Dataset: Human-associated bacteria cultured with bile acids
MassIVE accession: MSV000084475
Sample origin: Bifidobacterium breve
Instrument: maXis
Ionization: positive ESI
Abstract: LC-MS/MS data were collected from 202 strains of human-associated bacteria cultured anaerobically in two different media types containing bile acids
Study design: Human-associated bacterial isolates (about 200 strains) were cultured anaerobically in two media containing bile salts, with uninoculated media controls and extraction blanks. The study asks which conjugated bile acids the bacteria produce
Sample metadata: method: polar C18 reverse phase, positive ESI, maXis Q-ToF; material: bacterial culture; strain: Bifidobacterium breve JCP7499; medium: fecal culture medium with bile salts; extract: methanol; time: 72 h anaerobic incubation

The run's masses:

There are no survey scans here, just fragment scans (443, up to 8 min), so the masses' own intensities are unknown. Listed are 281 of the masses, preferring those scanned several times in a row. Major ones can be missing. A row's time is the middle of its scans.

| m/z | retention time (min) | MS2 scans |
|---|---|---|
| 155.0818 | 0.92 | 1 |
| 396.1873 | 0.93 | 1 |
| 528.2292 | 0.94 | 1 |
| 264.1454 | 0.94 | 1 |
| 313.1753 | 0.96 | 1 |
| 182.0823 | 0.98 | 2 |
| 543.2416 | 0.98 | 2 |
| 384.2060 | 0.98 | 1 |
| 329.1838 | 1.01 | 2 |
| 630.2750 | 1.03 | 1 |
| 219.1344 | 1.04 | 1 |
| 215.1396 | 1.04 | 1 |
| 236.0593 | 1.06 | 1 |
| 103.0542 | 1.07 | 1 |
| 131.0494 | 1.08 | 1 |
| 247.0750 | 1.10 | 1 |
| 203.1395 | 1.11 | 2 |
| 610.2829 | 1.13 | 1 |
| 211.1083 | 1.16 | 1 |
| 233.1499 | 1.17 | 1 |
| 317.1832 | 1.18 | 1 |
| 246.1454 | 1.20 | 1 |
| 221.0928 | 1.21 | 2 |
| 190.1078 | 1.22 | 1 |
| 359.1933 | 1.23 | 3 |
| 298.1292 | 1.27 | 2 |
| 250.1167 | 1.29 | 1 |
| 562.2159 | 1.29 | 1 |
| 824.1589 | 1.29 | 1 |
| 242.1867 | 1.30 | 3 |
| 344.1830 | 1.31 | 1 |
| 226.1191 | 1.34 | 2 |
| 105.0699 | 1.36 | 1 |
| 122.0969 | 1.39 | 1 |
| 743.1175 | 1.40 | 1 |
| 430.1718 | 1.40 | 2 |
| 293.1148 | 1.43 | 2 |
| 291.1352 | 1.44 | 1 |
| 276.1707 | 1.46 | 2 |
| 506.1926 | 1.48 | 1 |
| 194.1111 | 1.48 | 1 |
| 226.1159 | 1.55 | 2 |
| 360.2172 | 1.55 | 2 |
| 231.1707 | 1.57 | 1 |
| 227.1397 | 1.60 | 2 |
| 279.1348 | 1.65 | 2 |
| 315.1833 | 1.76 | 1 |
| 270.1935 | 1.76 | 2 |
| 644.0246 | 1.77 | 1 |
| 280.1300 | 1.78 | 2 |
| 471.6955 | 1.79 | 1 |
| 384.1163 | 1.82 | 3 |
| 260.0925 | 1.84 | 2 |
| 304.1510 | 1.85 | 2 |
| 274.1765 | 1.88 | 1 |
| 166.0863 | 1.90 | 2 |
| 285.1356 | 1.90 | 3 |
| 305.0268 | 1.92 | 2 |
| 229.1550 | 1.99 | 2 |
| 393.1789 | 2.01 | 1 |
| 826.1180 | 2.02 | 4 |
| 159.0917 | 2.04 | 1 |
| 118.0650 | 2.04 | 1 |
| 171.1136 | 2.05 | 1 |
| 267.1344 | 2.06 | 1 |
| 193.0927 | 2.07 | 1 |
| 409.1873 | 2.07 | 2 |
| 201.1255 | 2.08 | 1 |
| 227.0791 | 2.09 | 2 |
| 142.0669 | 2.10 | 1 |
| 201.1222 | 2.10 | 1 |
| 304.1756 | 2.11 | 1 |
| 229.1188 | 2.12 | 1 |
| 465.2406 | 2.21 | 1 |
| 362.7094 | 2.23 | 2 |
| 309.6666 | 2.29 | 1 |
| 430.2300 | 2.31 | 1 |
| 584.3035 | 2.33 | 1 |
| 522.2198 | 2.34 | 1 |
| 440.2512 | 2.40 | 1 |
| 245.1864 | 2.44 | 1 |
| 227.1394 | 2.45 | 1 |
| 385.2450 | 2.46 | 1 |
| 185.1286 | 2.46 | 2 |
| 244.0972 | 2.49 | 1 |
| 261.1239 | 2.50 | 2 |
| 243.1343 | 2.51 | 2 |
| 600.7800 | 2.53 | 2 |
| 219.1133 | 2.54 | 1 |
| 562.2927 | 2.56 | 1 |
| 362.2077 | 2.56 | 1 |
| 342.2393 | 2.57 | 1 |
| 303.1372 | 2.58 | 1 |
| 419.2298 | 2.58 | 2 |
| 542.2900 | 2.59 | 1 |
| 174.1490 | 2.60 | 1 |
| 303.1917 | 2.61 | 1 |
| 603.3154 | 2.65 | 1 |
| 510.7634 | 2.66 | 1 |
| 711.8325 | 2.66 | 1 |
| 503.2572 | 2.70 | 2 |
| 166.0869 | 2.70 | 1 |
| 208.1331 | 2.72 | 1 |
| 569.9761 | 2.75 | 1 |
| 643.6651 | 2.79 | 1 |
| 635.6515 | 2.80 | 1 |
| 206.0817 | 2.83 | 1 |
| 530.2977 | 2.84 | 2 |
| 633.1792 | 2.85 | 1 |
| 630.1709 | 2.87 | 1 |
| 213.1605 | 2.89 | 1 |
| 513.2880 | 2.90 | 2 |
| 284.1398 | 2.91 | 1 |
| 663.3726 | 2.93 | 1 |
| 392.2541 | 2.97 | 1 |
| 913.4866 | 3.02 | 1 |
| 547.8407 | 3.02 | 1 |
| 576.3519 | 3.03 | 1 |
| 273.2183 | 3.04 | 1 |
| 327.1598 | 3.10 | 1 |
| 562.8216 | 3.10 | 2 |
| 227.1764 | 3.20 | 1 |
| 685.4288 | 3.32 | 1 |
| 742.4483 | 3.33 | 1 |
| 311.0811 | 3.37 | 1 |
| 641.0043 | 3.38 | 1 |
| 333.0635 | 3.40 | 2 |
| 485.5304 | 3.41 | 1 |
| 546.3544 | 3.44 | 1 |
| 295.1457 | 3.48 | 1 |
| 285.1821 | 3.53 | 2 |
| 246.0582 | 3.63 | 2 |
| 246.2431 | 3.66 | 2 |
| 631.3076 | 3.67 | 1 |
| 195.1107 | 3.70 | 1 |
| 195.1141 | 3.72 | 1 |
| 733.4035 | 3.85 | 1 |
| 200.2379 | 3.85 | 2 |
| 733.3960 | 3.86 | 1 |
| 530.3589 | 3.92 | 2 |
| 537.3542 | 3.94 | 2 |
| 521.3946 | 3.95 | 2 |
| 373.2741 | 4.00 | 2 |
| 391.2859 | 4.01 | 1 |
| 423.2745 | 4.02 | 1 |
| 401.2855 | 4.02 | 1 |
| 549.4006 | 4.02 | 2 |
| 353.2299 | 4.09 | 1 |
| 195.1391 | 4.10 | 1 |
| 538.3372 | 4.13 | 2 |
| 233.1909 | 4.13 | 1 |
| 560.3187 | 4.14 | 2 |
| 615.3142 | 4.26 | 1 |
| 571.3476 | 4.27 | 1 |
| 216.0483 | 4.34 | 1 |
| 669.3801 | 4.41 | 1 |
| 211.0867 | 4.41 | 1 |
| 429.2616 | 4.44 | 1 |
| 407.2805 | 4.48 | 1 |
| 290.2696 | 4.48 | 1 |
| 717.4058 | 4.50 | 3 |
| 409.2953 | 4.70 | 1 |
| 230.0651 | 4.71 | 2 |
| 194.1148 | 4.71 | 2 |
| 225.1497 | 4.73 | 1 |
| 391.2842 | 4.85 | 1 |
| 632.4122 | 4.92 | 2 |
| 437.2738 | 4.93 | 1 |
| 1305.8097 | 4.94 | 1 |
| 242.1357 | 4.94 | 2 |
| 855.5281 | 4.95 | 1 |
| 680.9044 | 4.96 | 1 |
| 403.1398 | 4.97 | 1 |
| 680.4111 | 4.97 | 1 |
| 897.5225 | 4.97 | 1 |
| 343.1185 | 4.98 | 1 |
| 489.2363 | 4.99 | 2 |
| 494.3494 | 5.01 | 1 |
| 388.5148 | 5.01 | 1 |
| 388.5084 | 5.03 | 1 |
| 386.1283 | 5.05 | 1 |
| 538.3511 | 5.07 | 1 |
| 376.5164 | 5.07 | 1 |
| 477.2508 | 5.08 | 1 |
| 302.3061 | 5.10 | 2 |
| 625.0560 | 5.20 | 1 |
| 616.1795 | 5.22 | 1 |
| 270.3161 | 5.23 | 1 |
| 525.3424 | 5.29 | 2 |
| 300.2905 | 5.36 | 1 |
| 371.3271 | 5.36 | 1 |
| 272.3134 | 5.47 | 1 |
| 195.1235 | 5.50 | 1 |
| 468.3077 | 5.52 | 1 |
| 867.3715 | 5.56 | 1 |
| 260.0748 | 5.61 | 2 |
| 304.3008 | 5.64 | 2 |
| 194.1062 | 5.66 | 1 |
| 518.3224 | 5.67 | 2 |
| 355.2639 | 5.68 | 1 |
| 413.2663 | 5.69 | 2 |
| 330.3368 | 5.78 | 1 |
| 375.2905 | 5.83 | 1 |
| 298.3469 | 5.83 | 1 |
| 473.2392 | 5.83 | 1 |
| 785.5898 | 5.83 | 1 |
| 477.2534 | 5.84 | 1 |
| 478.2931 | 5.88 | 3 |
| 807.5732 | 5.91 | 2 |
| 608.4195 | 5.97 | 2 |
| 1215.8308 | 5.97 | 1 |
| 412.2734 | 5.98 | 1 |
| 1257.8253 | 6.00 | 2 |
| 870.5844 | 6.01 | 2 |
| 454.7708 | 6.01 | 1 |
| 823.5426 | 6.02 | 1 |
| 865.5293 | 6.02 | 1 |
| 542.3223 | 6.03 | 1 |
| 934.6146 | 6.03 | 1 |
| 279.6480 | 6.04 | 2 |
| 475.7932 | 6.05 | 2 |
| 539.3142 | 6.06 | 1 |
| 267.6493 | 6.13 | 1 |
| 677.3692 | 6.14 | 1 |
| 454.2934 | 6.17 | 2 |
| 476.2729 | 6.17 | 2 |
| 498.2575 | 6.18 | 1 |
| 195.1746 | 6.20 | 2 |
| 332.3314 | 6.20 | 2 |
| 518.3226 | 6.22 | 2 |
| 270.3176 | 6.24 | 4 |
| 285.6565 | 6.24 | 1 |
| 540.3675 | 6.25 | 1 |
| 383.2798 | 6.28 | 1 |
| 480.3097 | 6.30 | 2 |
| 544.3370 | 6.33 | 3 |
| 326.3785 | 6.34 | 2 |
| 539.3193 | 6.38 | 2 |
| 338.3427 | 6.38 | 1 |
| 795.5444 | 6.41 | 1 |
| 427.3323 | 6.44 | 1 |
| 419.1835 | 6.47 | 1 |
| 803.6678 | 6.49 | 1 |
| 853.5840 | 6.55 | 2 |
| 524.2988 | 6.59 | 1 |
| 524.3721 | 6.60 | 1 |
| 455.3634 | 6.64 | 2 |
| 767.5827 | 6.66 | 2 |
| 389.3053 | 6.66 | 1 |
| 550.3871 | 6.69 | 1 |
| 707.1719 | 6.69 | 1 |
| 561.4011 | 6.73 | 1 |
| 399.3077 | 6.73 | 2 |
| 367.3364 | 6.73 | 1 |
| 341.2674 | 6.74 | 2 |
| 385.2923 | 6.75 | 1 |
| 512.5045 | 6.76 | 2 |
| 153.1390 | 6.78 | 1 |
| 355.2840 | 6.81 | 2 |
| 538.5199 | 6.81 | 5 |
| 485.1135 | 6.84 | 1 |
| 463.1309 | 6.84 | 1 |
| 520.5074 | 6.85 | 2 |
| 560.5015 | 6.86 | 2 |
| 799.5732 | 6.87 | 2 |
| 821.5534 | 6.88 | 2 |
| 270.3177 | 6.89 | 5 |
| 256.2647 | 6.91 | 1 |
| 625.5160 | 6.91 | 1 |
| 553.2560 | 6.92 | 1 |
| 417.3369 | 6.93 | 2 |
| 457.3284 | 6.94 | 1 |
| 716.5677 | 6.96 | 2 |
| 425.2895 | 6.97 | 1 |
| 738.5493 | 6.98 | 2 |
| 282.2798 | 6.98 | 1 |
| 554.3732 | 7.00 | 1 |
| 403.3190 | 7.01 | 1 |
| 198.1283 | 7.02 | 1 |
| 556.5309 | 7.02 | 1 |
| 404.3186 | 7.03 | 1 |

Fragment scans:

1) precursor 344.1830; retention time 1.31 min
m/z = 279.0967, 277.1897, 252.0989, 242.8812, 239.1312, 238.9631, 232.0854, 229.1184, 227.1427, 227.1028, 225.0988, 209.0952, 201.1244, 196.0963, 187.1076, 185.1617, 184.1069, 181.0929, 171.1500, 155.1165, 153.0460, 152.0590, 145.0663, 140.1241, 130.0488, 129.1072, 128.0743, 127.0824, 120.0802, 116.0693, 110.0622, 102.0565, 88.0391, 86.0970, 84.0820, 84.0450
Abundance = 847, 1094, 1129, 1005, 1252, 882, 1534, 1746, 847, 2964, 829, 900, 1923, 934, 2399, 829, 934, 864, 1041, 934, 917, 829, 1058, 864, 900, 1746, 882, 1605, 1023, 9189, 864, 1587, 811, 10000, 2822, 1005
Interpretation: Tentatively Glu-Val-Pro, CC(C)C(NC(=O)C(N)CCC(=O)O)C(=O)N1CCCC1C(=O)O or a related isomer (C15H25N3O6, [M+H]+). Class: Carboxylic acids and derivatives. This scan alone may not settle the call.
Peak assignments: 252.0989 = C13H16O5+• | 232.0854 = C12H12N2O3+• | 229.1184 = C10H17N2O4+ | 227.1028 = C10H15N2O4+ | 201.1244 = C9H17N2O3+ | 196.0963 = C10H14NO3+ | 187.1076 = C8H15N2O3+ | 184.1069 = C8H14N3O2+ | 171.1500 = C9H19N2O+ | 130.0488 = C5H8NO3+ | 120.0802 = C8H10N+ | 88.0391 = C3H6NO2+ | 86.0970 = C5H12N+ | 84.0450 = C4H6NO+

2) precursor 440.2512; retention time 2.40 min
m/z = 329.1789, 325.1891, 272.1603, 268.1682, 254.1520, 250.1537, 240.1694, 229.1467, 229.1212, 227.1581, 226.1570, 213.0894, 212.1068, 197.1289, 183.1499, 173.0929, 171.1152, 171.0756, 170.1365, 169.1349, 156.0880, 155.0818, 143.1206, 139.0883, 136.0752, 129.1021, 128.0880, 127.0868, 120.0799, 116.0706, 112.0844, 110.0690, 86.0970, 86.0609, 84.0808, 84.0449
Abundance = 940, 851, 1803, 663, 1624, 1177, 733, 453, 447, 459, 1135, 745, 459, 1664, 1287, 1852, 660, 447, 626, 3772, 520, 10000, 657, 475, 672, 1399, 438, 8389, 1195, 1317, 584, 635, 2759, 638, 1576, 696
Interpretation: Tentatively CC(C)CC(NC(=O)C1CCCN1C(=O)CN)C(=O)NCC(=O)N1CCCC1C(=O)O or a related isomer (C20H33N5O6, [M+H]+). Class: Polypeptides.
Ranked candidates for C20H33N5O6 [M+H]+: 0.39 CC(C)CC(NC(=O)C1CCCN1C(=O)CN)C(=O)NCC(=O)N1CCCC1C(=O)O | 0.15 CCC(C)C(NC(=O)C1CCCN1C(=O)CN)C(=O)NCC(=O)N1CCCC1C(=O)O | 0.46 not listed
Peak assignments: 272.1603 = C12H22N3O4+ | 268.1682 = C18H22NO+ | 254.1520 = C14H22O4+• | 250.1537 = C13H20N3O2+ | 240.1694 = C12H22N3O2+ | 229.1212 = C15H17O2+ | 212.1068 = C14H14NO+ | 197.1289 = C10H17N2O2+ | 183.1499 = C10H19N2O+ | 173.0929 = C7H13N2O3+ | 171.0756 = C7H11N2O3+ | 155.0818 = C7H11N2O2+ | 136.0752 = C8H10NO+ | 129.1021 = C6H13N2O+ | 127.0868 = C6H11N2O+ | 120.0799 = C8H10N+ | 116.0706 = C5H10NO2+ | 86.0970 = C5H12N+ | 86.0609 = C4H8NO+ | 84.0808 = C5H10N+ | 84.0449 = C4H6NO+

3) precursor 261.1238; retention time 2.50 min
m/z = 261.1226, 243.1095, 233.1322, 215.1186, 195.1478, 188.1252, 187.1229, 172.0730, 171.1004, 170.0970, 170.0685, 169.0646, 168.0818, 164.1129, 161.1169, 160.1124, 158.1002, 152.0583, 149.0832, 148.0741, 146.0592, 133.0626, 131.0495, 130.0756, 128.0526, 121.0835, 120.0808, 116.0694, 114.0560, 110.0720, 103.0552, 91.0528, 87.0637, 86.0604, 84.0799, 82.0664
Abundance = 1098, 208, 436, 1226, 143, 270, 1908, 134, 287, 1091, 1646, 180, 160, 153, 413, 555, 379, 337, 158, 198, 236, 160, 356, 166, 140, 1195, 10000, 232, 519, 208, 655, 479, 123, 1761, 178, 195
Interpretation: [M+H]+ of C14H16N2O3. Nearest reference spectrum cyclo(Phe-4-Hyp), C1(=O)C(Cc2ccccc2)NC(=O)C2CC(O)CN12; the fit is partial, so an isomer is as likely. The isomer cyclo(-L-Phe-D-6-Hyp) (O=C1C(Cc2ccccc2)NC(=O)C2(O)CCCN12) fits about as well.
Peak assignments: 261.1226 = precursor | 215.1186 = C13H15N2O+ loss of CH2O2 | 187.1229 = C12H15N2+ loss of C2H2O3 | 170.0685 = C7H10N2O3+• | 131.0495 = C9H7O+ | 120.0808 = C8H10N+

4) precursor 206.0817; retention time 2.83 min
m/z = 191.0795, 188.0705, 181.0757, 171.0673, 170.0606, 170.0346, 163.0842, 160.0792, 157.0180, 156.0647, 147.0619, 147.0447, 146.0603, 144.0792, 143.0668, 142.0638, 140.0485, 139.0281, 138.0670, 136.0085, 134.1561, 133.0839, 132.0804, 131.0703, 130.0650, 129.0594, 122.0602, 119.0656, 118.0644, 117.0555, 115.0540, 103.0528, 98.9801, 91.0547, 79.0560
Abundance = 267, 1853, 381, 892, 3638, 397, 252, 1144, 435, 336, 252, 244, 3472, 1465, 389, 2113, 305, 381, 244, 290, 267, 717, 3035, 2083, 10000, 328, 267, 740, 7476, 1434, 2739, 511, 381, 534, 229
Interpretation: [M+H]+, C11H11NO3, O=C(O)C(O)Cc1c[nH]c2ccccc12, Indolelactic acid [level 2]. (Organoheterocyclic compounds > Indoles and derivatives).
Peak assignments: 188.0705 = C11H10NO2+ loss of H2O | 170.0606 = C11H8NO+ loss of 2 H2O | 146.0603 = C9H8NO+ loss of C2H4O2 | 140.0485 = C10H6N+ | 132.0804 = C9H10N+ loss of C2H2O3 | 130.0650 = C9H8N+ indolylmethyl (quinolinium) | 118.0644 = C8H8N+ loss of C3H4O3 | 117.0555 = C5H9O3+ loss of C6H3N | 115.0540 = C9H7+ loss of C2H5NO3

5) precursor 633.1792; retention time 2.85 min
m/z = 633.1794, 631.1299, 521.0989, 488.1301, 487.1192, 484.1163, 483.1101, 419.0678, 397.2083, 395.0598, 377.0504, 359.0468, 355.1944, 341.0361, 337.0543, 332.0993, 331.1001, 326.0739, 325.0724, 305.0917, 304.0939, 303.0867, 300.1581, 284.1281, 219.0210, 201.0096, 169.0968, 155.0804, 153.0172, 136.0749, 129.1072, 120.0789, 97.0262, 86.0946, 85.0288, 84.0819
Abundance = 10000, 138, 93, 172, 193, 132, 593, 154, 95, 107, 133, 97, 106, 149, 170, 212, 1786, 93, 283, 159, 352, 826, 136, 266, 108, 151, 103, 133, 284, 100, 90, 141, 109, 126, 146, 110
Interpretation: Likely Hesperidin, COc1ccc(C2CC(=O)c3c(O)cc(OC4OC(COC5OC(C)C(O)C(O)C5O)C(O)C(O)C4O)cc3O2)cc1O or a close isomer (C28H34O15, [M+Na]+). Class: Flavonoids.
Ranked candidates for C28H34O15 [M+Na]+: 0.30 Hesperidin, COc1ccc(C2CC(=O)c3c(O)cc(OC4OC(COC5OC(C)C(O)C(O)C5O)C(O)C(O)C4O)cc3O2)cc1O | 0.10 Neohesperidin, COc1ccc(C2CC(=O)c3c(O)cc(OC4OC(CO)C(O)C(O)C4OC4OC(C)C(O)C(O)C4O)cc3O2)cc1O | 0.04 COc1cc(C2CC(=O)c3c(O)cc(OC4OC(CO)C(O)C(O)C4OC4OC(C)C(O)C(O)C4O)cc3O2)ccc1O | 0.56 not listed
Peak assignments: 633.1794 = precursor | 487.1192 = C22H24NaO11+ | 377.0504 = C17H13O10+ | 359.0468 = C10H15O14+ | 304.0939 = C16H16O6+• | 303.0867 = C16H15O6+ | 153.0172 = C7H5O4+ | 97.0262 = C3H6NaO2+ | 85.0288 = C4H5O2+

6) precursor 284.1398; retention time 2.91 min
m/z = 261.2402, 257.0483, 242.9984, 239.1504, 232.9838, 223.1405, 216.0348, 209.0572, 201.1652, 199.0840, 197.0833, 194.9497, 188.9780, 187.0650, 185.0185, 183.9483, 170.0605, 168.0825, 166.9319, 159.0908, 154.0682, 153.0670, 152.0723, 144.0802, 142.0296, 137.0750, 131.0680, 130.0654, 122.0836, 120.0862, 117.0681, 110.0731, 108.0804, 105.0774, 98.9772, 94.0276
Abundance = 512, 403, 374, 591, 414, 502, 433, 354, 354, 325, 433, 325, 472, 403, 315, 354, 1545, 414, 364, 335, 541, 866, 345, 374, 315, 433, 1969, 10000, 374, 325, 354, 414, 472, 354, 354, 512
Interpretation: Tentatively cyclo(L-Trp-L-Pro), O=C1NC(Cc2c[nH]c3ccccc23)C(=O)N2CCCC12 or a related isomer (C16H17N3O2, [M+H]+).
Ranked candidates for C16H17N3O2 [M+H]+: 0.36 cyclo(L-Trp-L-Pro), O=C1NC(Cc2c[nH]c3ccccc23)C(=O)N2CCCC12 | 0.64 not listed
Peak assignments: 170.0605 = C11H8NO+ | 130.0654 = C9H8N+ | 108.0804 = C7H10N+

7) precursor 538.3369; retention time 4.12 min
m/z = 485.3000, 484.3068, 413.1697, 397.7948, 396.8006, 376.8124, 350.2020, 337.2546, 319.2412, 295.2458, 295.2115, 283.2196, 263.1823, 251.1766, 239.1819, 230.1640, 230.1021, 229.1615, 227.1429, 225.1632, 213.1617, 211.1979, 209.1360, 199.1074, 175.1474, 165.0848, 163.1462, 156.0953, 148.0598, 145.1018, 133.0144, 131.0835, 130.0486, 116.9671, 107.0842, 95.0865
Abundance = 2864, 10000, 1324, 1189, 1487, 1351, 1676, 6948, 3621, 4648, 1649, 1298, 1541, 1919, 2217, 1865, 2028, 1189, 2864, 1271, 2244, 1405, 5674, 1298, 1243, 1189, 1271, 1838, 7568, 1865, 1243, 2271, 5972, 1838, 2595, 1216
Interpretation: Likely Glu-CA, CC(CCC(=O)NC(CCC(=O)O)C(=O)O)C1CCC2C3C(O)CC4CC(O)CCC4(C)C3CC(O)C12C or a close isomer (C29H47NO8, [M+H]+). Much of the strong signal is not assigned to this ion.

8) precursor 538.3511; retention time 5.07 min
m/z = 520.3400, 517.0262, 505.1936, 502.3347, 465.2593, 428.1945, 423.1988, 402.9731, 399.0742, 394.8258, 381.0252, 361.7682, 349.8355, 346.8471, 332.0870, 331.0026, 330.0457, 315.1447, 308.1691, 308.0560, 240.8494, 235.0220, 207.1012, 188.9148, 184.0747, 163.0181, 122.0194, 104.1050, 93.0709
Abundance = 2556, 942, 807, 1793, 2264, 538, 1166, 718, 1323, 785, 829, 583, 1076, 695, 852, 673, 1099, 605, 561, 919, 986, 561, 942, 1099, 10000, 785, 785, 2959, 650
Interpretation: Tentatively the lipid LPC 18:1;O (C26H52NO8P, [M+H]+).
Peak assignments: 520.3400 = C26H51NO7P+ loss of H2O | 465.2593 = C22H42O8P+ loss of C4H11N | 207.1012 = C12H15O3+ | 184.0747 = C12H10NO+

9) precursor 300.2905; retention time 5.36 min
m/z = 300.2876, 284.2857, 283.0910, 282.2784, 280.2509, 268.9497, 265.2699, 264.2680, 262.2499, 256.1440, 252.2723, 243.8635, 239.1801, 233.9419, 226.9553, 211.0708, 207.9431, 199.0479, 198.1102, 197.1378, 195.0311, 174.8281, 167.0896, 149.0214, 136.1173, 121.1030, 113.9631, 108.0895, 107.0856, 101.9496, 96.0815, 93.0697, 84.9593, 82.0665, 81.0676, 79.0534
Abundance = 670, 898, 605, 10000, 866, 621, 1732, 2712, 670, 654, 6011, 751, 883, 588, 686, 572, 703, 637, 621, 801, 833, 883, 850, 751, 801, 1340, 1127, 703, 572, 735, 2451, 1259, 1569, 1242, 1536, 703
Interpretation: Tentatively the lipid SPB 18:1;O2 (C18H37NO2, [M+H]+).
Peak assignments: 300.2876 = precursor | 282.2784 = C18H36NO+ loss of H2O | 264.2680 = C18H34N+ loss of 2 H2O | 107.0856 = C8H11+ | 96.0815 = C6H10N+ | 93.0697 = C7H9+ | 79.0534 = C6H7+

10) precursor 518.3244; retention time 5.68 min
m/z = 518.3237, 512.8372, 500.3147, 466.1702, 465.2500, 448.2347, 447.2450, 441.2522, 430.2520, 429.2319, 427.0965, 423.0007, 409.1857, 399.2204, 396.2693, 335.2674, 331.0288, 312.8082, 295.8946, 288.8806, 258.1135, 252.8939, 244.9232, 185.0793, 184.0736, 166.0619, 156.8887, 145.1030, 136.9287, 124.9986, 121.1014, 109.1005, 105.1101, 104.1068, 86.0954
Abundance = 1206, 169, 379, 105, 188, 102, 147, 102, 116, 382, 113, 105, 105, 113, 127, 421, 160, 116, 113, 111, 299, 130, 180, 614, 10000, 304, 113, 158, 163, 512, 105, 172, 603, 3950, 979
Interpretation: lysophosphatidylcholine; LPC 18:3; C26H48NO7P; [M+H]+.
Peak assignments: 518.3237 = precursor | 184.0736 = C5H15NO4P+ | 104.1068 = C5H14NO+ | 86.0954 = C5H12N+

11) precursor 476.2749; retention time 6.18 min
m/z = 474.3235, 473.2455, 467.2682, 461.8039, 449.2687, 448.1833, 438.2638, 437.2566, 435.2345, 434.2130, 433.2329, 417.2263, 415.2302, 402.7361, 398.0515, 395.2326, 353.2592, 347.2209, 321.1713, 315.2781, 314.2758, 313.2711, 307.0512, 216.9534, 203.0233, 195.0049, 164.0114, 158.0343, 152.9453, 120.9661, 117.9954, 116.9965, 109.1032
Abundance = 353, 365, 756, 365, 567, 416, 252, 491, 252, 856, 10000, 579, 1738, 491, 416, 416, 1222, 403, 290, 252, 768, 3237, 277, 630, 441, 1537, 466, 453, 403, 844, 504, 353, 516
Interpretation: Likely the lipid LPE 16:0 (C21H44NO7P, [M+Na]+).
Peak assignments: 433.2329 = C19H39NaO7P+ loss of C2H5N

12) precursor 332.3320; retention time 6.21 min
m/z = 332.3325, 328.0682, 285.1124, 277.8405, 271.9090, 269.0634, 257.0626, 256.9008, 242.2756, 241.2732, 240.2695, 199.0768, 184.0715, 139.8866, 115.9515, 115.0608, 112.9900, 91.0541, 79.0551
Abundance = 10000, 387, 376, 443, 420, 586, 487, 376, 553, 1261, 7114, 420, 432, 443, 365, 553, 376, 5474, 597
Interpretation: Tentatively Benzyl-dimethyl-tetradecylammonium, CCCCCCCCCCCCCC[N+](C)(C)Cc1ccccc1 or a related isomer (C23H42N, [M]+). This scan alone may not settle the call.
Peak assignments: 332.3325 = precursor | 240.2695 = C16H34N+ loss of C7H8 | 91.0541 = C7H7+ | 79.0551 = C6H7+

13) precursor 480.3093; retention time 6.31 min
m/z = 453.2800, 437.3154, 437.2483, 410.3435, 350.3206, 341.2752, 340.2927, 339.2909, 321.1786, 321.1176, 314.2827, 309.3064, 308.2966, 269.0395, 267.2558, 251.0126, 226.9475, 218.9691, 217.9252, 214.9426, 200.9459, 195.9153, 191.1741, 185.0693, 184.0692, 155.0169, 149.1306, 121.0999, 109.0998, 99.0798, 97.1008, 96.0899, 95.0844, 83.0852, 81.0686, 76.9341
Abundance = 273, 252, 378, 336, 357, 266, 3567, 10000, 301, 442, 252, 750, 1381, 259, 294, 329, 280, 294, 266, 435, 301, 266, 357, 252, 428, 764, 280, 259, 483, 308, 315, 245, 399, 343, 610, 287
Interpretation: [M+H]+ of LPE 18:1, C23H46NO7P (rule-based lipid annotation).
Peak assignments: 339.2909 = C21H39O3+

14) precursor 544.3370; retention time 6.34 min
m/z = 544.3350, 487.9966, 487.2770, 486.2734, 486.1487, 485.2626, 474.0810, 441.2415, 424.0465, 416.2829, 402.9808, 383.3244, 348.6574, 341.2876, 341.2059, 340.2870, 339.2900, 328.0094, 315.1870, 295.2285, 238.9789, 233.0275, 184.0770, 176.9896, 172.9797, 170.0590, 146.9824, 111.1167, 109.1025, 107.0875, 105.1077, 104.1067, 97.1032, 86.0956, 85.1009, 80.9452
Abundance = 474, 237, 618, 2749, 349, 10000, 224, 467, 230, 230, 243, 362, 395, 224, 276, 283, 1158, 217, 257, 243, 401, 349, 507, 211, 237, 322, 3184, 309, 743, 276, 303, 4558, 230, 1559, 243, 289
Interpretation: C26H52NO7P, [M+Na]+: LPC 18:1 or an isomer (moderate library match). Class: lysophosphatidylcholine.
Peak assignments: 544.3350 = precursor | 485.2626 = C23H43NaO7P+ loss of C3H9N | 339.2900 = C21H39O3+ | 146.9824 = C2H5NaO4P+ | 104.1067 = C5H14NO+ | 86.0956 = C5H12N+

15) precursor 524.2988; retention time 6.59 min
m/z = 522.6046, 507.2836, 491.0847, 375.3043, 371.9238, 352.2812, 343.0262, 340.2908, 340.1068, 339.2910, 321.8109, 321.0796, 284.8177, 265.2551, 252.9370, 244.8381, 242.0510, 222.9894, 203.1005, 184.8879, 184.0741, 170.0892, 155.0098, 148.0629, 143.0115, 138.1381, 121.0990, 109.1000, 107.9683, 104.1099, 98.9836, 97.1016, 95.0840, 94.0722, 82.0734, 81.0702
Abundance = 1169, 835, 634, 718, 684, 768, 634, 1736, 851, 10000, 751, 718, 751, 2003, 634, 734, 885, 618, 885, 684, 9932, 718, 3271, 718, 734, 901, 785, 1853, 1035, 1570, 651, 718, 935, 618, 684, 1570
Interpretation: Likely the lipid LPS 18:1 (C24H46NO9P, [M+H]+).
Peak assignments: 339.2910 = C21H39O3+ | 184.0741 = C5H15NO4P+ | 155.0098 = C3H8O5P+ | 98.9836 = H4O4P+ | 97.1016 = C7H13+ | 81.0702 = C6H9+

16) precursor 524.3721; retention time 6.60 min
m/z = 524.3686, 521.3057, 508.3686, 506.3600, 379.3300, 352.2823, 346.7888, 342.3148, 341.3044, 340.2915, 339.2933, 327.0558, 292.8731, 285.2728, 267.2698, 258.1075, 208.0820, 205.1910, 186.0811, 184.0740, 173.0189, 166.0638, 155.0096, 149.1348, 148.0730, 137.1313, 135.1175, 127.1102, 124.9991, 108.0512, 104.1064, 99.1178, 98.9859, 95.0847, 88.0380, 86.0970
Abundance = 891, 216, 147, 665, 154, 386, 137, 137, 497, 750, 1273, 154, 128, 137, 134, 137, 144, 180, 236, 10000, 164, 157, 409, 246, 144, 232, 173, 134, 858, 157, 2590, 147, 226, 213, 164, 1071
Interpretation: Lipid: LPC 18:0 (C26H54NO7P, [M+H]+).
Peak assignments: 524.3686 = precursor | 506.3600 = C26H53NO6P+ loss of H2O | 341.3044 = C21H41O3+ | 339.2933 = C24H37N+• | 184.0740 = C5H15NO4P+ | 155.0096 = C3H8O5P+ | 124.9991 = C2H6O4P+ | 104.1064 = C5H14NO+ | 86.0970 = C5H12N+

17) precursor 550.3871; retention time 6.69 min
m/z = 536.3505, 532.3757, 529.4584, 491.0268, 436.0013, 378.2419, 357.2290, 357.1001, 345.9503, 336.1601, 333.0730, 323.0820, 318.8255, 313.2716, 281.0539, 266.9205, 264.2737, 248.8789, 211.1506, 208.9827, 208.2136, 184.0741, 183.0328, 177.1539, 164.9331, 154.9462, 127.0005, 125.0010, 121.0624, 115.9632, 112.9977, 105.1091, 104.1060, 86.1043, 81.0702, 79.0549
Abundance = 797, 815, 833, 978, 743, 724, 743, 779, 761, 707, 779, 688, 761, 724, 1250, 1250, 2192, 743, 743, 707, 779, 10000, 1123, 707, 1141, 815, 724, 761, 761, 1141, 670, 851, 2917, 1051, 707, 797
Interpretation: lysophosphatidylcholine; LPC 20:1; C28H56NO7P; [M+H]+.
Peak assignments: 532.3757 = C28H55NO6P+ loss of H2O | 378.2419 = C18H37NO5P+ | 184.0741 = C5H15NO4P+ | 104.1060 = C5H14NO+ | 81.0702 = C6H9+ | 79.0549 = C6H7+

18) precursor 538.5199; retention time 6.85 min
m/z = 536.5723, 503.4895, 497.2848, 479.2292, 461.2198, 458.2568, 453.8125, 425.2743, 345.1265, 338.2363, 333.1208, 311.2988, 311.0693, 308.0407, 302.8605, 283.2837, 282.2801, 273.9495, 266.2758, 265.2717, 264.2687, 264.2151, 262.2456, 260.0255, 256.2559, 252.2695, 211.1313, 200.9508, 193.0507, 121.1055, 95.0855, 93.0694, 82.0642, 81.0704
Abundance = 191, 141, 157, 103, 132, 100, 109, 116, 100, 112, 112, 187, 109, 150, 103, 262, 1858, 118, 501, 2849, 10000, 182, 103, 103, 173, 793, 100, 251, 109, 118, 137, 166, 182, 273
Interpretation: Lipid: Cer 18:1;O2/16:0 (C34H67NO3, [M+H]+).
Peak assignments: 282.2801 = C18H36NO+ | 264.2687 = C18H34N+ | 252.2695 = C17H34N+

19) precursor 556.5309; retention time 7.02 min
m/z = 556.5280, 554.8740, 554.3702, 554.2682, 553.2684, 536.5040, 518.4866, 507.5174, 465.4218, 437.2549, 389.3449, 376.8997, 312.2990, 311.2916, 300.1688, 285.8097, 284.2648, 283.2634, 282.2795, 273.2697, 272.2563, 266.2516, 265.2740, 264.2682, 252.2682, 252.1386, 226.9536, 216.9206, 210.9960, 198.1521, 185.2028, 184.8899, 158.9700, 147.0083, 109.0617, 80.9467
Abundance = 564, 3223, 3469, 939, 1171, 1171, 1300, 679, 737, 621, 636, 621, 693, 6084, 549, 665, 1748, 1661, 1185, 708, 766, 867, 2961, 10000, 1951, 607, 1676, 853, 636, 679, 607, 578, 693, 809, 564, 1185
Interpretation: Tentatively the lipid Cer 34:0;O3 (C34H69NO4, [M+H]+).

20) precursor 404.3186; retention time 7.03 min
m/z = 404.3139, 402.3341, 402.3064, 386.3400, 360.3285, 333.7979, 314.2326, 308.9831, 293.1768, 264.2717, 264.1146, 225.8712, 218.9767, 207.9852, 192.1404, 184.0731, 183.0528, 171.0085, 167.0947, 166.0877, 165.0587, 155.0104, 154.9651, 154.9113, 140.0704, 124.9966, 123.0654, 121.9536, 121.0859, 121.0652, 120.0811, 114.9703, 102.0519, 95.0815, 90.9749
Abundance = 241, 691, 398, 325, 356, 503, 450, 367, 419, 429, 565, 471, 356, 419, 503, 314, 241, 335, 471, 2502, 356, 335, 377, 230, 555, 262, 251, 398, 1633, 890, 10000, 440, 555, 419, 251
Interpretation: Tentatively Phe-C16:0, CCCCCCCCCCCCCCCC(=O)NC(Cc1ccccc1)C(=O)O or a related isomer (C25H41NO3, [M+H]+). This scan alone may not settle the call.
Ranked candidates for C25H41NO3 [M+H]+: 0.40 Phe-C16:0, CCCCCCCCCCCCCCCC(=O)NC(Cc1ccccc1)C(=O)O | 0.07 PABA-C18:0, CCCCCCCCCCCCCCCCCC(=O)Nc1ccc(C(=O)O)cc1 | 0.53 not listed
Peak assignments: 404.3139 = precursor | 140.0704 = C7H10NO2+ | 121.0652 = C8H9O+ | 120.0811 = C8H10N+

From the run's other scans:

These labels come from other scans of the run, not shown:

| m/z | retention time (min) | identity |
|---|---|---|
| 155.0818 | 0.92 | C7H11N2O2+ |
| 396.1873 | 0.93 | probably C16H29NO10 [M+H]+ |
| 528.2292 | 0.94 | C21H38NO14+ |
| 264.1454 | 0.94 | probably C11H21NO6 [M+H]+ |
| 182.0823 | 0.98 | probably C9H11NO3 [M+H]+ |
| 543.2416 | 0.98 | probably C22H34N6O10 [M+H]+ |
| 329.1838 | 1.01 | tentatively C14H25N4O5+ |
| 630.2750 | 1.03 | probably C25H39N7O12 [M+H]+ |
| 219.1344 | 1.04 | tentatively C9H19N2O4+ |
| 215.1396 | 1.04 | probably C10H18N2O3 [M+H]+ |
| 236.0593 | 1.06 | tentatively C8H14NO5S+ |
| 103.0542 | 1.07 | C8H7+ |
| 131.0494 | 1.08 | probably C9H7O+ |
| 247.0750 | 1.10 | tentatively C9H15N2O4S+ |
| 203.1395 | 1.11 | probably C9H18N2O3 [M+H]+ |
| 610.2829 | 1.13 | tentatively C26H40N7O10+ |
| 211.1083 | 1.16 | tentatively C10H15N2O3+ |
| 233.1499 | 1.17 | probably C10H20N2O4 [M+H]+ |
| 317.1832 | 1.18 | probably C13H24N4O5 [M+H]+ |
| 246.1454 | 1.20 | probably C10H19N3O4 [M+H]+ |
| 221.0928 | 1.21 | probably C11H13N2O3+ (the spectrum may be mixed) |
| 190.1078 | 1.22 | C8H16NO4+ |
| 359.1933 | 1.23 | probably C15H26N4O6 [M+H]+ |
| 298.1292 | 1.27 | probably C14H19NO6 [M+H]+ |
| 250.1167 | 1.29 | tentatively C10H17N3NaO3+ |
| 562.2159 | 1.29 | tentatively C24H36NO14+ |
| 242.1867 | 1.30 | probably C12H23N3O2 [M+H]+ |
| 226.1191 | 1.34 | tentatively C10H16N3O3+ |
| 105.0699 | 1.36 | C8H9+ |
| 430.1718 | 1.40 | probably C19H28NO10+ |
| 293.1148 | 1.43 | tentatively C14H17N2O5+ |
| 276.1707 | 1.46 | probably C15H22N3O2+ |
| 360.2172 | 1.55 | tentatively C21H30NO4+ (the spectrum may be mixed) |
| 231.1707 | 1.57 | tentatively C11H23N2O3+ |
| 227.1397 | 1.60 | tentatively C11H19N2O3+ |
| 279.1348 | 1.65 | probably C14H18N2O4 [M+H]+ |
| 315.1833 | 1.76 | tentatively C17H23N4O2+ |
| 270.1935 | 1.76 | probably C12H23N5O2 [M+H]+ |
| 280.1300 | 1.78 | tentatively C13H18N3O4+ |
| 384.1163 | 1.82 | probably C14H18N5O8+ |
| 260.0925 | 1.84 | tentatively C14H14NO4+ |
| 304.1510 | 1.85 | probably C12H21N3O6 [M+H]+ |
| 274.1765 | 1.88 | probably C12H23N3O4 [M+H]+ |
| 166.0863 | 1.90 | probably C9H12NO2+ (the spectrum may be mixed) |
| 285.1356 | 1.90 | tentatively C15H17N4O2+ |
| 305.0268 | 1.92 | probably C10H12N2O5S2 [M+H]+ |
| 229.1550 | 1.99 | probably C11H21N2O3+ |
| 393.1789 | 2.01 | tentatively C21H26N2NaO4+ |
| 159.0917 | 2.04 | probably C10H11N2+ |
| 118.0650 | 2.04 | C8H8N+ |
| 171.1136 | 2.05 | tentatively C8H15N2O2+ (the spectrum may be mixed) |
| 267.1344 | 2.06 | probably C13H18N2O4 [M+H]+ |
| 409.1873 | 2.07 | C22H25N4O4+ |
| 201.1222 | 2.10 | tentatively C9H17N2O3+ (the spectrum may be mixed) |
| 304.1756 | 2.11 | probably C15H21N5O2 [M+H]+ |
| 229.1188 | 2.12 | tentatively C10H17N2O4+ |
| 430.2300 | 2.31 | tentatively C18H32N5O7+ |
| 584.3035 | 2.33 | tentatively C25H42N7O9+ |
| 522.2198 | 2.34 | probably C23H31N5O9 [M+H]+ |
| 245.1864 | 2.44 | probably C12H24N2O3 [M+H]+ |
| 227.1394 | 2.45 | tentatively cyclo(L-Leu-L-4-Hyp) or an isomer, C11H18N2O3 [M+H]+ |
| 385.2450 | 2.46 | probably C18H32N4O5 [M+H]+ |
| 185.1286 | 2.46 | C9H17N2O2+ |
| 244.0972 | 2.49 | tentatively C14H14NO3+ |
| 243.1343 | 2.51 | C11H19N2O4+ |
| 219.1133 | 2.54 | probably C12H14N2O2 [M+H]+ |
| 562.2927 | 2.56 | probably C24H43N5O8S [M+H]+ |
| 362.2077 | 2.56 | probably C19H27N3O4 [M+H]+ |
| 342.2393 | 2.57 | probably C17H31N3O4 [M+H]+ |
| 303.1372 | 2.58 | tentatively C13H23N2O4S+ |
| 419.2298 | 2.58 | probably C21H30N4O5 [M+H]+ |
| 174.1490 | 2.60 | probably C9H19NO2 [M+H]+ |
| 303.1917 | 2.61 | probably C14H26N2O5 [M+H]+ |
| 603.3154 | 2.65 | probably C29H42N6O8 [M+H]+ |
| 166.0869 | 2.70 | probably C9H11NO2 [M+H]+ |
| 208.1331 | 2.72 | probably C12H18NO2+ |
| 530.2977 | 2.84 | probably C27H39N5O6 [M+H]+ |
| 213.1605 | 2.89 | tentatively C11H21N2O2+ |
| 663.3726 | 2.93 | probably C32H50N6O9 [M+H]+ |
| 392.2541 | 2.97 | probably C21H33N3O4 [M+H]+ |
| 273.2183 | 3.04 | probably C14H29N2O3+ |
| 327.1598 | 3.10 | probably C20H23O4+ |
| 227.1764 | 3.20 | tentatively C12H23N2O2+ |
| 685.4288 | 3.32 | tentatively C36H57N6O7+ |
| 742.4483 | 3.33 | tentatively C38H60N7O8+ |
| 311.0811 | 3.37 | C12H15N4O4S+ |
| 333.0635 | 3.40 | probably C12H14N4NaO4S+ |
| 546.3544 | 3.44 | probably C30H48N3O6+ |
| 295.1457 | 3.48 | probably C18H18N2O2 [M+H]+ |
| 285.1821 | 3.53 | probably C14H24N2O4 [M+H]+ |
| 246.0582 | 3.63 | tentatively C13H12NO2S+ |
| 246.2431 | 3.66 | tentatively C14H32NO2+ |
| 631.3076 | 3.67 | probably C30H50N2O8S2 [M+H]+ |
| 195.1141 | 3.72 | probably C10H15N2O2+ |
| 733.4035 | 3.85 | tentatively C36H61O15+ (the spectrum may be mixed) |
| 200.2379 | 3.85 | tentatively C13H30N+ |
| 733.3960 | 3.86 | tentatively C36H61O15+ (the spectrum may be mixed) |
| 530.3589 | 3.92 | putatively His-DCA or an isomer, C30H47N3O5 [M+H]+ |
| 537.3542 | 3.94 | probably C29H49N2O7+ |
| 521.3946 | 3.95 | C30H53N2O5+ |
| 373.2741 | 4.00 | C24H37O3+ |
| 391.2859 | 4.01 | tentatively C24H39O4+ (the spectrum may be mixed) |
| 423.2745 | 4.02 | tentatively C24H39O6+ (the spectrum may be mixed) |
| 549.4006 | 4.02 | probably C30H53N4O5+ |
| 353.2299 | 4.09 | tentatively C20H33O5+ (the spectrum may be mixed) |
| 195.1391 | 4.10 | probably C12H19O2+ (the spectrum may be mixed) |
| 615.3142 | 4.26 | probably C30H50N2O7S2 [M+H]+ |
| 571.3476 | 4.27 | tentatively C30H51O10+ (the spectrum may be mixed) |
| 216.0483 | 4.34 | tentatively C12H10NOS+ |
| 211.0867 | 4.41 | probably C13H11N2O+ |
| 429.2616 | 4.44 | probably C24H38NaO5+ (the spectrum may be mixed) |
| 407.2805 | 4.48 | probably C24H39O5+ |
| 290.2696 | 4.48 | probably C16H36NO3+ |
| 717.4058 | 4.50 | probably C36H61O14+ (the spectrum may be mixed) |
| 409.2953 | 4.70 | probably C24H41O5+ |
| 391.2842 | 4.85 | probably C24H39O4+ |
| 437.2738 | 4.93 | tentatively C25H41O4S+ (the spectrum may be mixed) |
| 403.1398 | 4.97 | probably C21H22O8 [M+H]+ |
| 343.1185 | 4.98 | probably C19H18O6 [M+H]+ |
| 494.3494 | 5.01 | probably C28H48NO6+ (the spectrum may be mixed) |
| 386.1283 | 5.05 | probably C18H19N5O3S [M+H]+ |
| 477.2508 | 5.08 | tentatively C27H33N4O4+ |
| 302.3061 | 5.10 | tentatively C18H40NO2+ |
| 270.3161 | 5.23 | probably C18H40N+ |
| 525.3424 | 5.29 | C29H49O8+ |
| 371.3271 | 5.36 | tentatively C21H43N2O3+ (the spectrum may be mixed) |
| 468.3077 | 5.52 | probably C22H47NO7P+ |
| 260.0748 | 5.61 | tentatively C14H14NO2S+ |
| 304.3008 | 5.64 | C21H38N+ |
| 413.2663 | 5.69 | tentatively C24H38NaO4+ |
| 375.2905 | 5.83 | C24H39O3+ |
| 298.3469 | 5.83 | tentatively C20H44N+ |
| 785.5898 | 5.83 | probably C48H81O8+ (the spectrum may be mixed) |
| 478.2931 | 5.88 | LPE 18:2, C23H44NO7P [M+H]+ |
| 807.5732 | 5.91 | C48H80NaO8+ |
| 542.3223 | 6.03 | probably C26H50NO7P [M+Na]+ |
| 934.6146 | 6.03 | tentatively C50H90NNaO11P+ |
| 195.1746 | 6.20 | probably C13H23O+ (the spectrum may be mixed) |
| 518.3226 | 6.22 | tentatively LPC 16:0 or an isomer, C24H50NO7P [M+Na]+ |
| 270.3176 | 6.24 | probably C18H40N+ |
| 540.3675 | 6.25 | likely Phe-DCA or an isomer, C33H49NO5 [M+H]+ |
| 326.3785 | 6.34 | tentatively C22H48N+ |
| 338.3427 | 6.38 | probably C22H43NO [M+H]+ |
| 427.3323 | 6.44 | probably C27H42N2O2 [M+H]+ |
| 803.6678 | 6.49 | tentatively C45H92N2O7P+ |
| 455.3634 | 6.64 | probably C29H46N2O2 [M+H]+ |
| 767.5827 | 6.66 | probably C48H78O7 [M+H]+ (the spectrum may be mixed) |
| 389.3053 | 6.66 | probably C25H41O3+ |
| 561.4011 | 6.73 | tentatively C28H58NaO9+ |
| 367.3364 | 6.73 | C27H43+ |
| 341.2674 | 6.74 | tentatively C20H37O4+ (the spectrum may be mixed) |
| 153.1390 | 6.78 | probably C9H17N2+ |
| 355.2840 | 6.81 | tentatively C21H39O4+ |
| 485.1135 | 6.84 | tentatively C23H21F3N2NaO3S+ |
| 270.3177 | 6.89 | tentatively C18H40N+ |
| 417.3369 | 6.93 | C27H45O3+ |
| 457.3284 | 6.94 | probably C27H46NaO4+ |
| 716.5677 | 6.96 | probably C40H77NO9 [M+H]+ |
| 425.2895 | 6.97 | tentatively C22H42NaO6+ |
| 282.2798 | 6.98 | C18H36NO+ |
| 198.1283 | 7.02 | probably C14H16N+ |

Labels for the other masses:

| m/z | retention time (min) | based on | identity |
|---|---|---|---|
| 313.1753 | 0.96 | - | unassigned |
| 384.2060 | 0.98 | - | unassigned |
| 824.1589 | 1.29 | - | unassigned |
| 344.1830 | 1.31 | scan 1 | tentatively Glu-Val-Pro or an isomer, C15H25N3O6 [M+H]+ |
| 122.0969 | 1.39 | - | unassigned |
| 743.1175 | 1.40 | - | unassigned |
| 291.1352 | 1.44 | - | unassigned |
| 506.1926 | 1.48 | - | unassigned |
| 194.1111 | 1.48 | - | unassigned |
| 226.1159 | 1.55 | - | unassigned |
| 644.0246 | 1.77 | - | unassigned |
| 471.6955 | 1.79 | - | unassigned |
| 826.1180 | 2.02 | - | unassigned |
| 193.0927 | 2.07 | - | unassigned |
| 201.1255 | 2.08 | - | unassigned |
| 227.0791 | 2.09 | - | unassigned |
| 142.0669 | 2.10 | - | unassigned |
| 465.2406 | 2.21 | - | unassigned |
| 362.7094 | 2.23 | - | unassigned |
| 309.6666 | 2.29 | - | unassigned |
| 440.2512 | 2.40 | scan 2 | tentatively CC(C)CC(NC(=O)C1CCCN1C(=O)CN)C(=O)NCC(=O)N1CCCC1C(=O)O or an isomer, C20H33N5O6 [M+H]+ |
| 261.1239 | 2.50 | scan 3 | tentatively cyclo(Phe-4-Hyp) or an isomer, C14H16N2O3 [M+H]+ |
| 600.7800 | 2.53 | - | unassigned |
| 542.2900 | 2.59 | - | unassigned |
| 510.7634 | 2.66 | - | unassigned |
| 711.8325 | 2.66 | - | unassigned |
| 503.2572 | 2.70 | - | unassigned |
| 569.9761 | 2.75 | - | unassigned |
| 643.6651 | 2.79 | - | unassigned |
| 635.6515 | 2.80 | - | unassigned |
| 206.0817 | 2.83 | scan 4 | putatively Indolelactic acid, C11H11NO3 [M+H]+ |
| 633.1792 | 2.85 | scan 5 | likely Hesperidin or an isomer, C28H34O15 [M+Na]+ |
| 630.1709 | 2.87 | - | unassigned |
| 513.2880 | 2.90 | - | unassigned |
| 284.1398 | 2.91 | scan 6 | tentatively cyclo(L-Trp-L-Pro) or an isomer, C16H17N3O2 [M+H]+ |
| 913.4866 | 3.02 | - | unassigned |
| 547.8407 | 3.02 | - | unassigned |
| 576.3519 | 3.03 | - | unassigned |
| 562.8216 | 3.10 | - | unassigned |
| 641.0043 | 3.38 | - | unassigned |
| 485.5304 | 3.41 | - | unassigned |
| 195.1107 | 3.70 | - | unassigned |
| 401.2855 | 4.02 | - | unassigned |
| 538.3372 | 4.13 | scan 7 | likely Glu-CA or an isomer, C29H47NO8 [M+H]+ (the spectrum may be mixed) |
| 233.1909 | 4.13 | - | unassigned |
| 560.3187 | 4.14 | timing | probably [M+Na]+ of the molecule that gives 538.3372 (likely Glu-CA or an isomer) |
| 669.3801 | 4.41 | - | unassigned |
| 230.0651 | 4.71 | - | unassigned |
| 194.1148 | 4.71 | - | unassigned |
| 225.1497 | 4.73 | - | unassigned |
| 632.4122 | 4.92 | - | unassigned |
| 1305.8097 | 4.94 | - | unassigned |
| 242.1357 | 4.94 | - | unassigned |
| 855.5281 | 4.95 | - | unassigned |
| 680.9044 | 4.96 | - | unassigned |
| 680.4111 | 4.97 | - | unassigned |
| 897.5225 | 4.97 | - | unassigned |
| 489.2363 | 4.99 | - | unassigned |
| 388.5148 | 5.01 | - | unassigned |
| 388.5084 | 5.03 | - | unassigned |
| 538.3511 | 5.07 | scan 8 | tentatively LPC 18:1;O, C26H52NO8P [M+H]+ |
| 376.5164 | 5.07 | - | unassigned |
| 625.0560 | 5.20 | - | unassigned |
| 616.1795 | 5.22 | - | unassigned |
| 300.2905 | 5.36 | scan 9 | tentatively SPB 18:1;O2, C18H37NO2 [M+H]+ |
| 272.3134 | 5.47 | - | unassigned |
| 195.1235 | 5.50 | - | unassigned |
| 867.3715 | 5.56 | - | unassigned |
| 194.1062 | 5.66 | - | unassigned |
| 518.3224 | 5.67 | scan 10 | LPC 18:3, C26H48NO7P [M+H]+ |
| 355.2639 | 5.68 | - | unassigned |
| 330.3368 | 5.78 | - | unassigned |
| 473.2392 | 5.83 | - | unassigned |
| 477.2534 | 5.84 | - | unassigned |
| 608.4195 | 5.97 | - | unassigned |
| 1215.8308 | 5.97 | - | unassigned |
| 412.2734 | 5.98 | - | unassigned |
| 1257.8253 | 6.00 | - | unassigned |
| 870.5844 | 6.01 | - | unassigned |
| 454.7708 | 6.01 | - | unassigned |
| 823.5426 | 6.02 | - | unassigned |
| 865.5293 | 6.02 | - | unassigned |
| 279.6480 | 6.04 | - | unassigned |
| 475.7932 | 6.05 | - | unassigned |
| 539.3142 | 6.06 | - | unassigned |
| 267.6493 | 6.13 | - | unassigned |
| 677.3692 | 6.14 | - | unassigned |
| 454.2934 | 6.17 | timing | probably [M+H]+ of the molecule that gives 476.2729 (likely LPE 16:0) |
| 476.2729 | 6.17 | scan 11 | likely LPE 16:0, C21H44NO7P [M+Na]+ |
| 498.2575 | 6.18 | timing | probably [M+2Na-H]+ of the molecule that gives 476.2729 (likely LPE 16:0) |
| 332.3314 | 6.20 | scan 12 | tentatively Benzyl-dimethyl-tetradecylammonium or an isomer, C23H42N [M]+, usually a lab contaminant |
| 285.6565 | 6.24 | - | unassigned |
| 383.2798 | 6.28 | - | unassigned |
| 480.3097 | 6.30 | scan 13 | LPE 18:1, C23H46NO7P [M+H]+ |
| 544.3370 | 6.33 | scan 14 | tentatively LPC 18:1 or an isomer, C26H52NO7P [M+Na]+ |
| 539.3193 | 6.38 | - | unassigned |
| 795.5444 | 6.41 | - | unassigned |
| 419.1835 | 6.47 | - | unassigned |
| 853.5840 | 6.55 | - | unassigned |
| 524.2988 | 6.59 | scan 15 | likely LPS 18:1, C24H46NO9P [M+H]+ |
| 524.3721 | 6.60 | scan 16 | LPC 18:0, C26H54NO7P [M+H]+ |
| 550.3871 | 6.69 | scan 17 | LPC 20:1, C28H56NO7P [M+H]+ |
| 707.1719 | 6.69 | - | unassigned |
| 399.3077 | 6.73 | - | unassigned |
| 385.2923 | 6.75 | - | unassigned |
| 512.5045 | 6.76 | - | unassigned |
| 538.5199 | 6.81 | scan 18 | Cer 18:1;O2/16:0, C34H67NO3 [M+H]+ |
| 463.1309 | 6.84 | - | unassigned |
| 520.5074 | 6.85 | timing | probably [M+H-H2O]+ of the molecule that gives 538.5199 (Cer 18:1;O2/16:0) |
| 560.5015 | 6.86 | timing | probably [M+Na]+ of the molecule that gives 538.5199 (Cer 18:1;O2/16:0) |
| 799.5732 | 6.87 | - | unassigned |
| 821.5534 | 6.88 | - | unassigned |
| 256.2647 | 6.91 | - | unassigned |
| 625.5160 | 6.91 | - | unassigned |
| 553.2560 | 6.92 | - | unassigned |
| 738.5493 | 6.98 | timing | probably [M+Na]+ of the molecule that gives 716.5677 (C40H77NO9) |
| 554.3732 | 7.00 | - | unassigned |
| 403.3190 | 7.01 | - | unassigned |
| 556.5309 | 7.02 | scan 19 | tentatively Cer 34:0;O3, C34H69NO4 [M+H]+ |
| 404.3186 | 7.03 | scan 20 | tentatively Phe-C16:0 or an isomer, C25H41NO3 [M+H]+ |

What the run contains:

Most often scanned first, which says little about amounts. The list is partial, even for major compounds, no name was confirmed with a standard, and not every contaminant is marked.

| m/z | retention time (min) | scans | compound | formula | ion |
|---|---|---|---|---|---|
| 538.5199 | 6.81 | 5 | Cer 18:1;O2/16:0 | C34H67NO3 | [M+H]+ |
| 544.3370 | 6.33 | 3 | tentatively LPC 18:1 or an isomer | C26H52NO7P | [M+Na]+ |
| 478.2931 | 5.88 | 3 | LPE 18:2 | C23H44NO7P | [M+H]+ |
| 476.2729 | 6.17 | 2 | likely LPE 16:0 | C21H44NO7P | [M+Na]+ |
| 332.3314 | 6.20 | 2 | tentatively Benzyl-dimethyl-tetradecylammonium or an isomer, usually a lab contaminant | C23H42N | [M]+ |
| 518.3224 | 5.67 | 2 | LPC 18:3 | C26H48NO7P | [M+H]+ |
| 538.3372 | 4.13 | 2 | likely Glu-CA or an isomer (the spectrum may be mixed) | C29H47NO8 | [M+H]+ |
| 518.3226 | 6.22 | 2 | tentatively LPC 16:0 or an isomer | C24H50NO7P | [M+Na]+ |
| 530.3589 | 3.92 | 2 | putatively His-DCA or an isomer | C30H47N3O5 | [M+H]+ |
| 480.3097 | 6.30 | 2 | LPE 18:1 | C23H46NO7P | [M+H]+ |
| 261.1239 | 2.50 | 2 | tentatively cyclo(Phe-4-Hyp) or an isomer | C14H16N2O3 | [M+H]+ |
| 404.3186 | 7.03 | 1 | tentatively Phe-C16:0 or an isomer | C25H41NO3 | [M+H]+ |
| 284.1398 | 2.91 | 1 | tentatively cyclo(L-Trp-L-Pro) or an isomer | C16H17N3O2 | [M+H]+ |
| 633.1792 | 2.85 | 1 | likely Hesperidin or an isomer | C28H34O15 | [M+Na]+ |
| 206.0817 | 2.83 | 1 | putatively Indolelactic acid | C11H11NO3 | [M+H]+ |
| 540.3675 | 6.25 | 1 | likely Phe-DCA or an isomer | C33H49NO5 | [M+H]+ |
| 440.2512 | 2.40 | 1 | tentatively CC(C)CC(NC(=O)C1CCCN1C(=O)CN)C(=O)NCC(=O)N1CCCC1C(=O)O or an isomer | C20H33N5O6 | [M+H]+ |
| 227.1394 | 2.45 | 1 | tentatively cyclo(L-Leu-L-4-Hyp) or an isomer | C11H18N2O3 | [M+H]+ |
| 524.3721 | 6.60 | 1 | LPC 18:0 | C26H54NO7P | [M+H]+ |
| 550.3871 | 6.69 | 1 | LPC 20:1 | C28H56NO7P | [M+H]+ |
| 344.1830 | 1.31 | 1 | tentatively Glu-Val-Pro or an isomer | C15H25N3O6 | [M+H]+ |
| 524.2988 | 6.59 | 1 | likely LPS 18:1 | C24H46NO9P | [M+H]+ |
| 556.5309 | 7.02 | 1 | tentatively Cer 34:0;O3 | C34H69NO4 | [M+H]+ |
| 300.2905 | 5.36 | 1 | tentatively SPB 18:1;O2 | C18H37NO2 | [M+H]+ |
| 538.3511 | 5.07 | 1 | tentatively LPC 18:1;O | C26H52NO8P | [M+H]+ |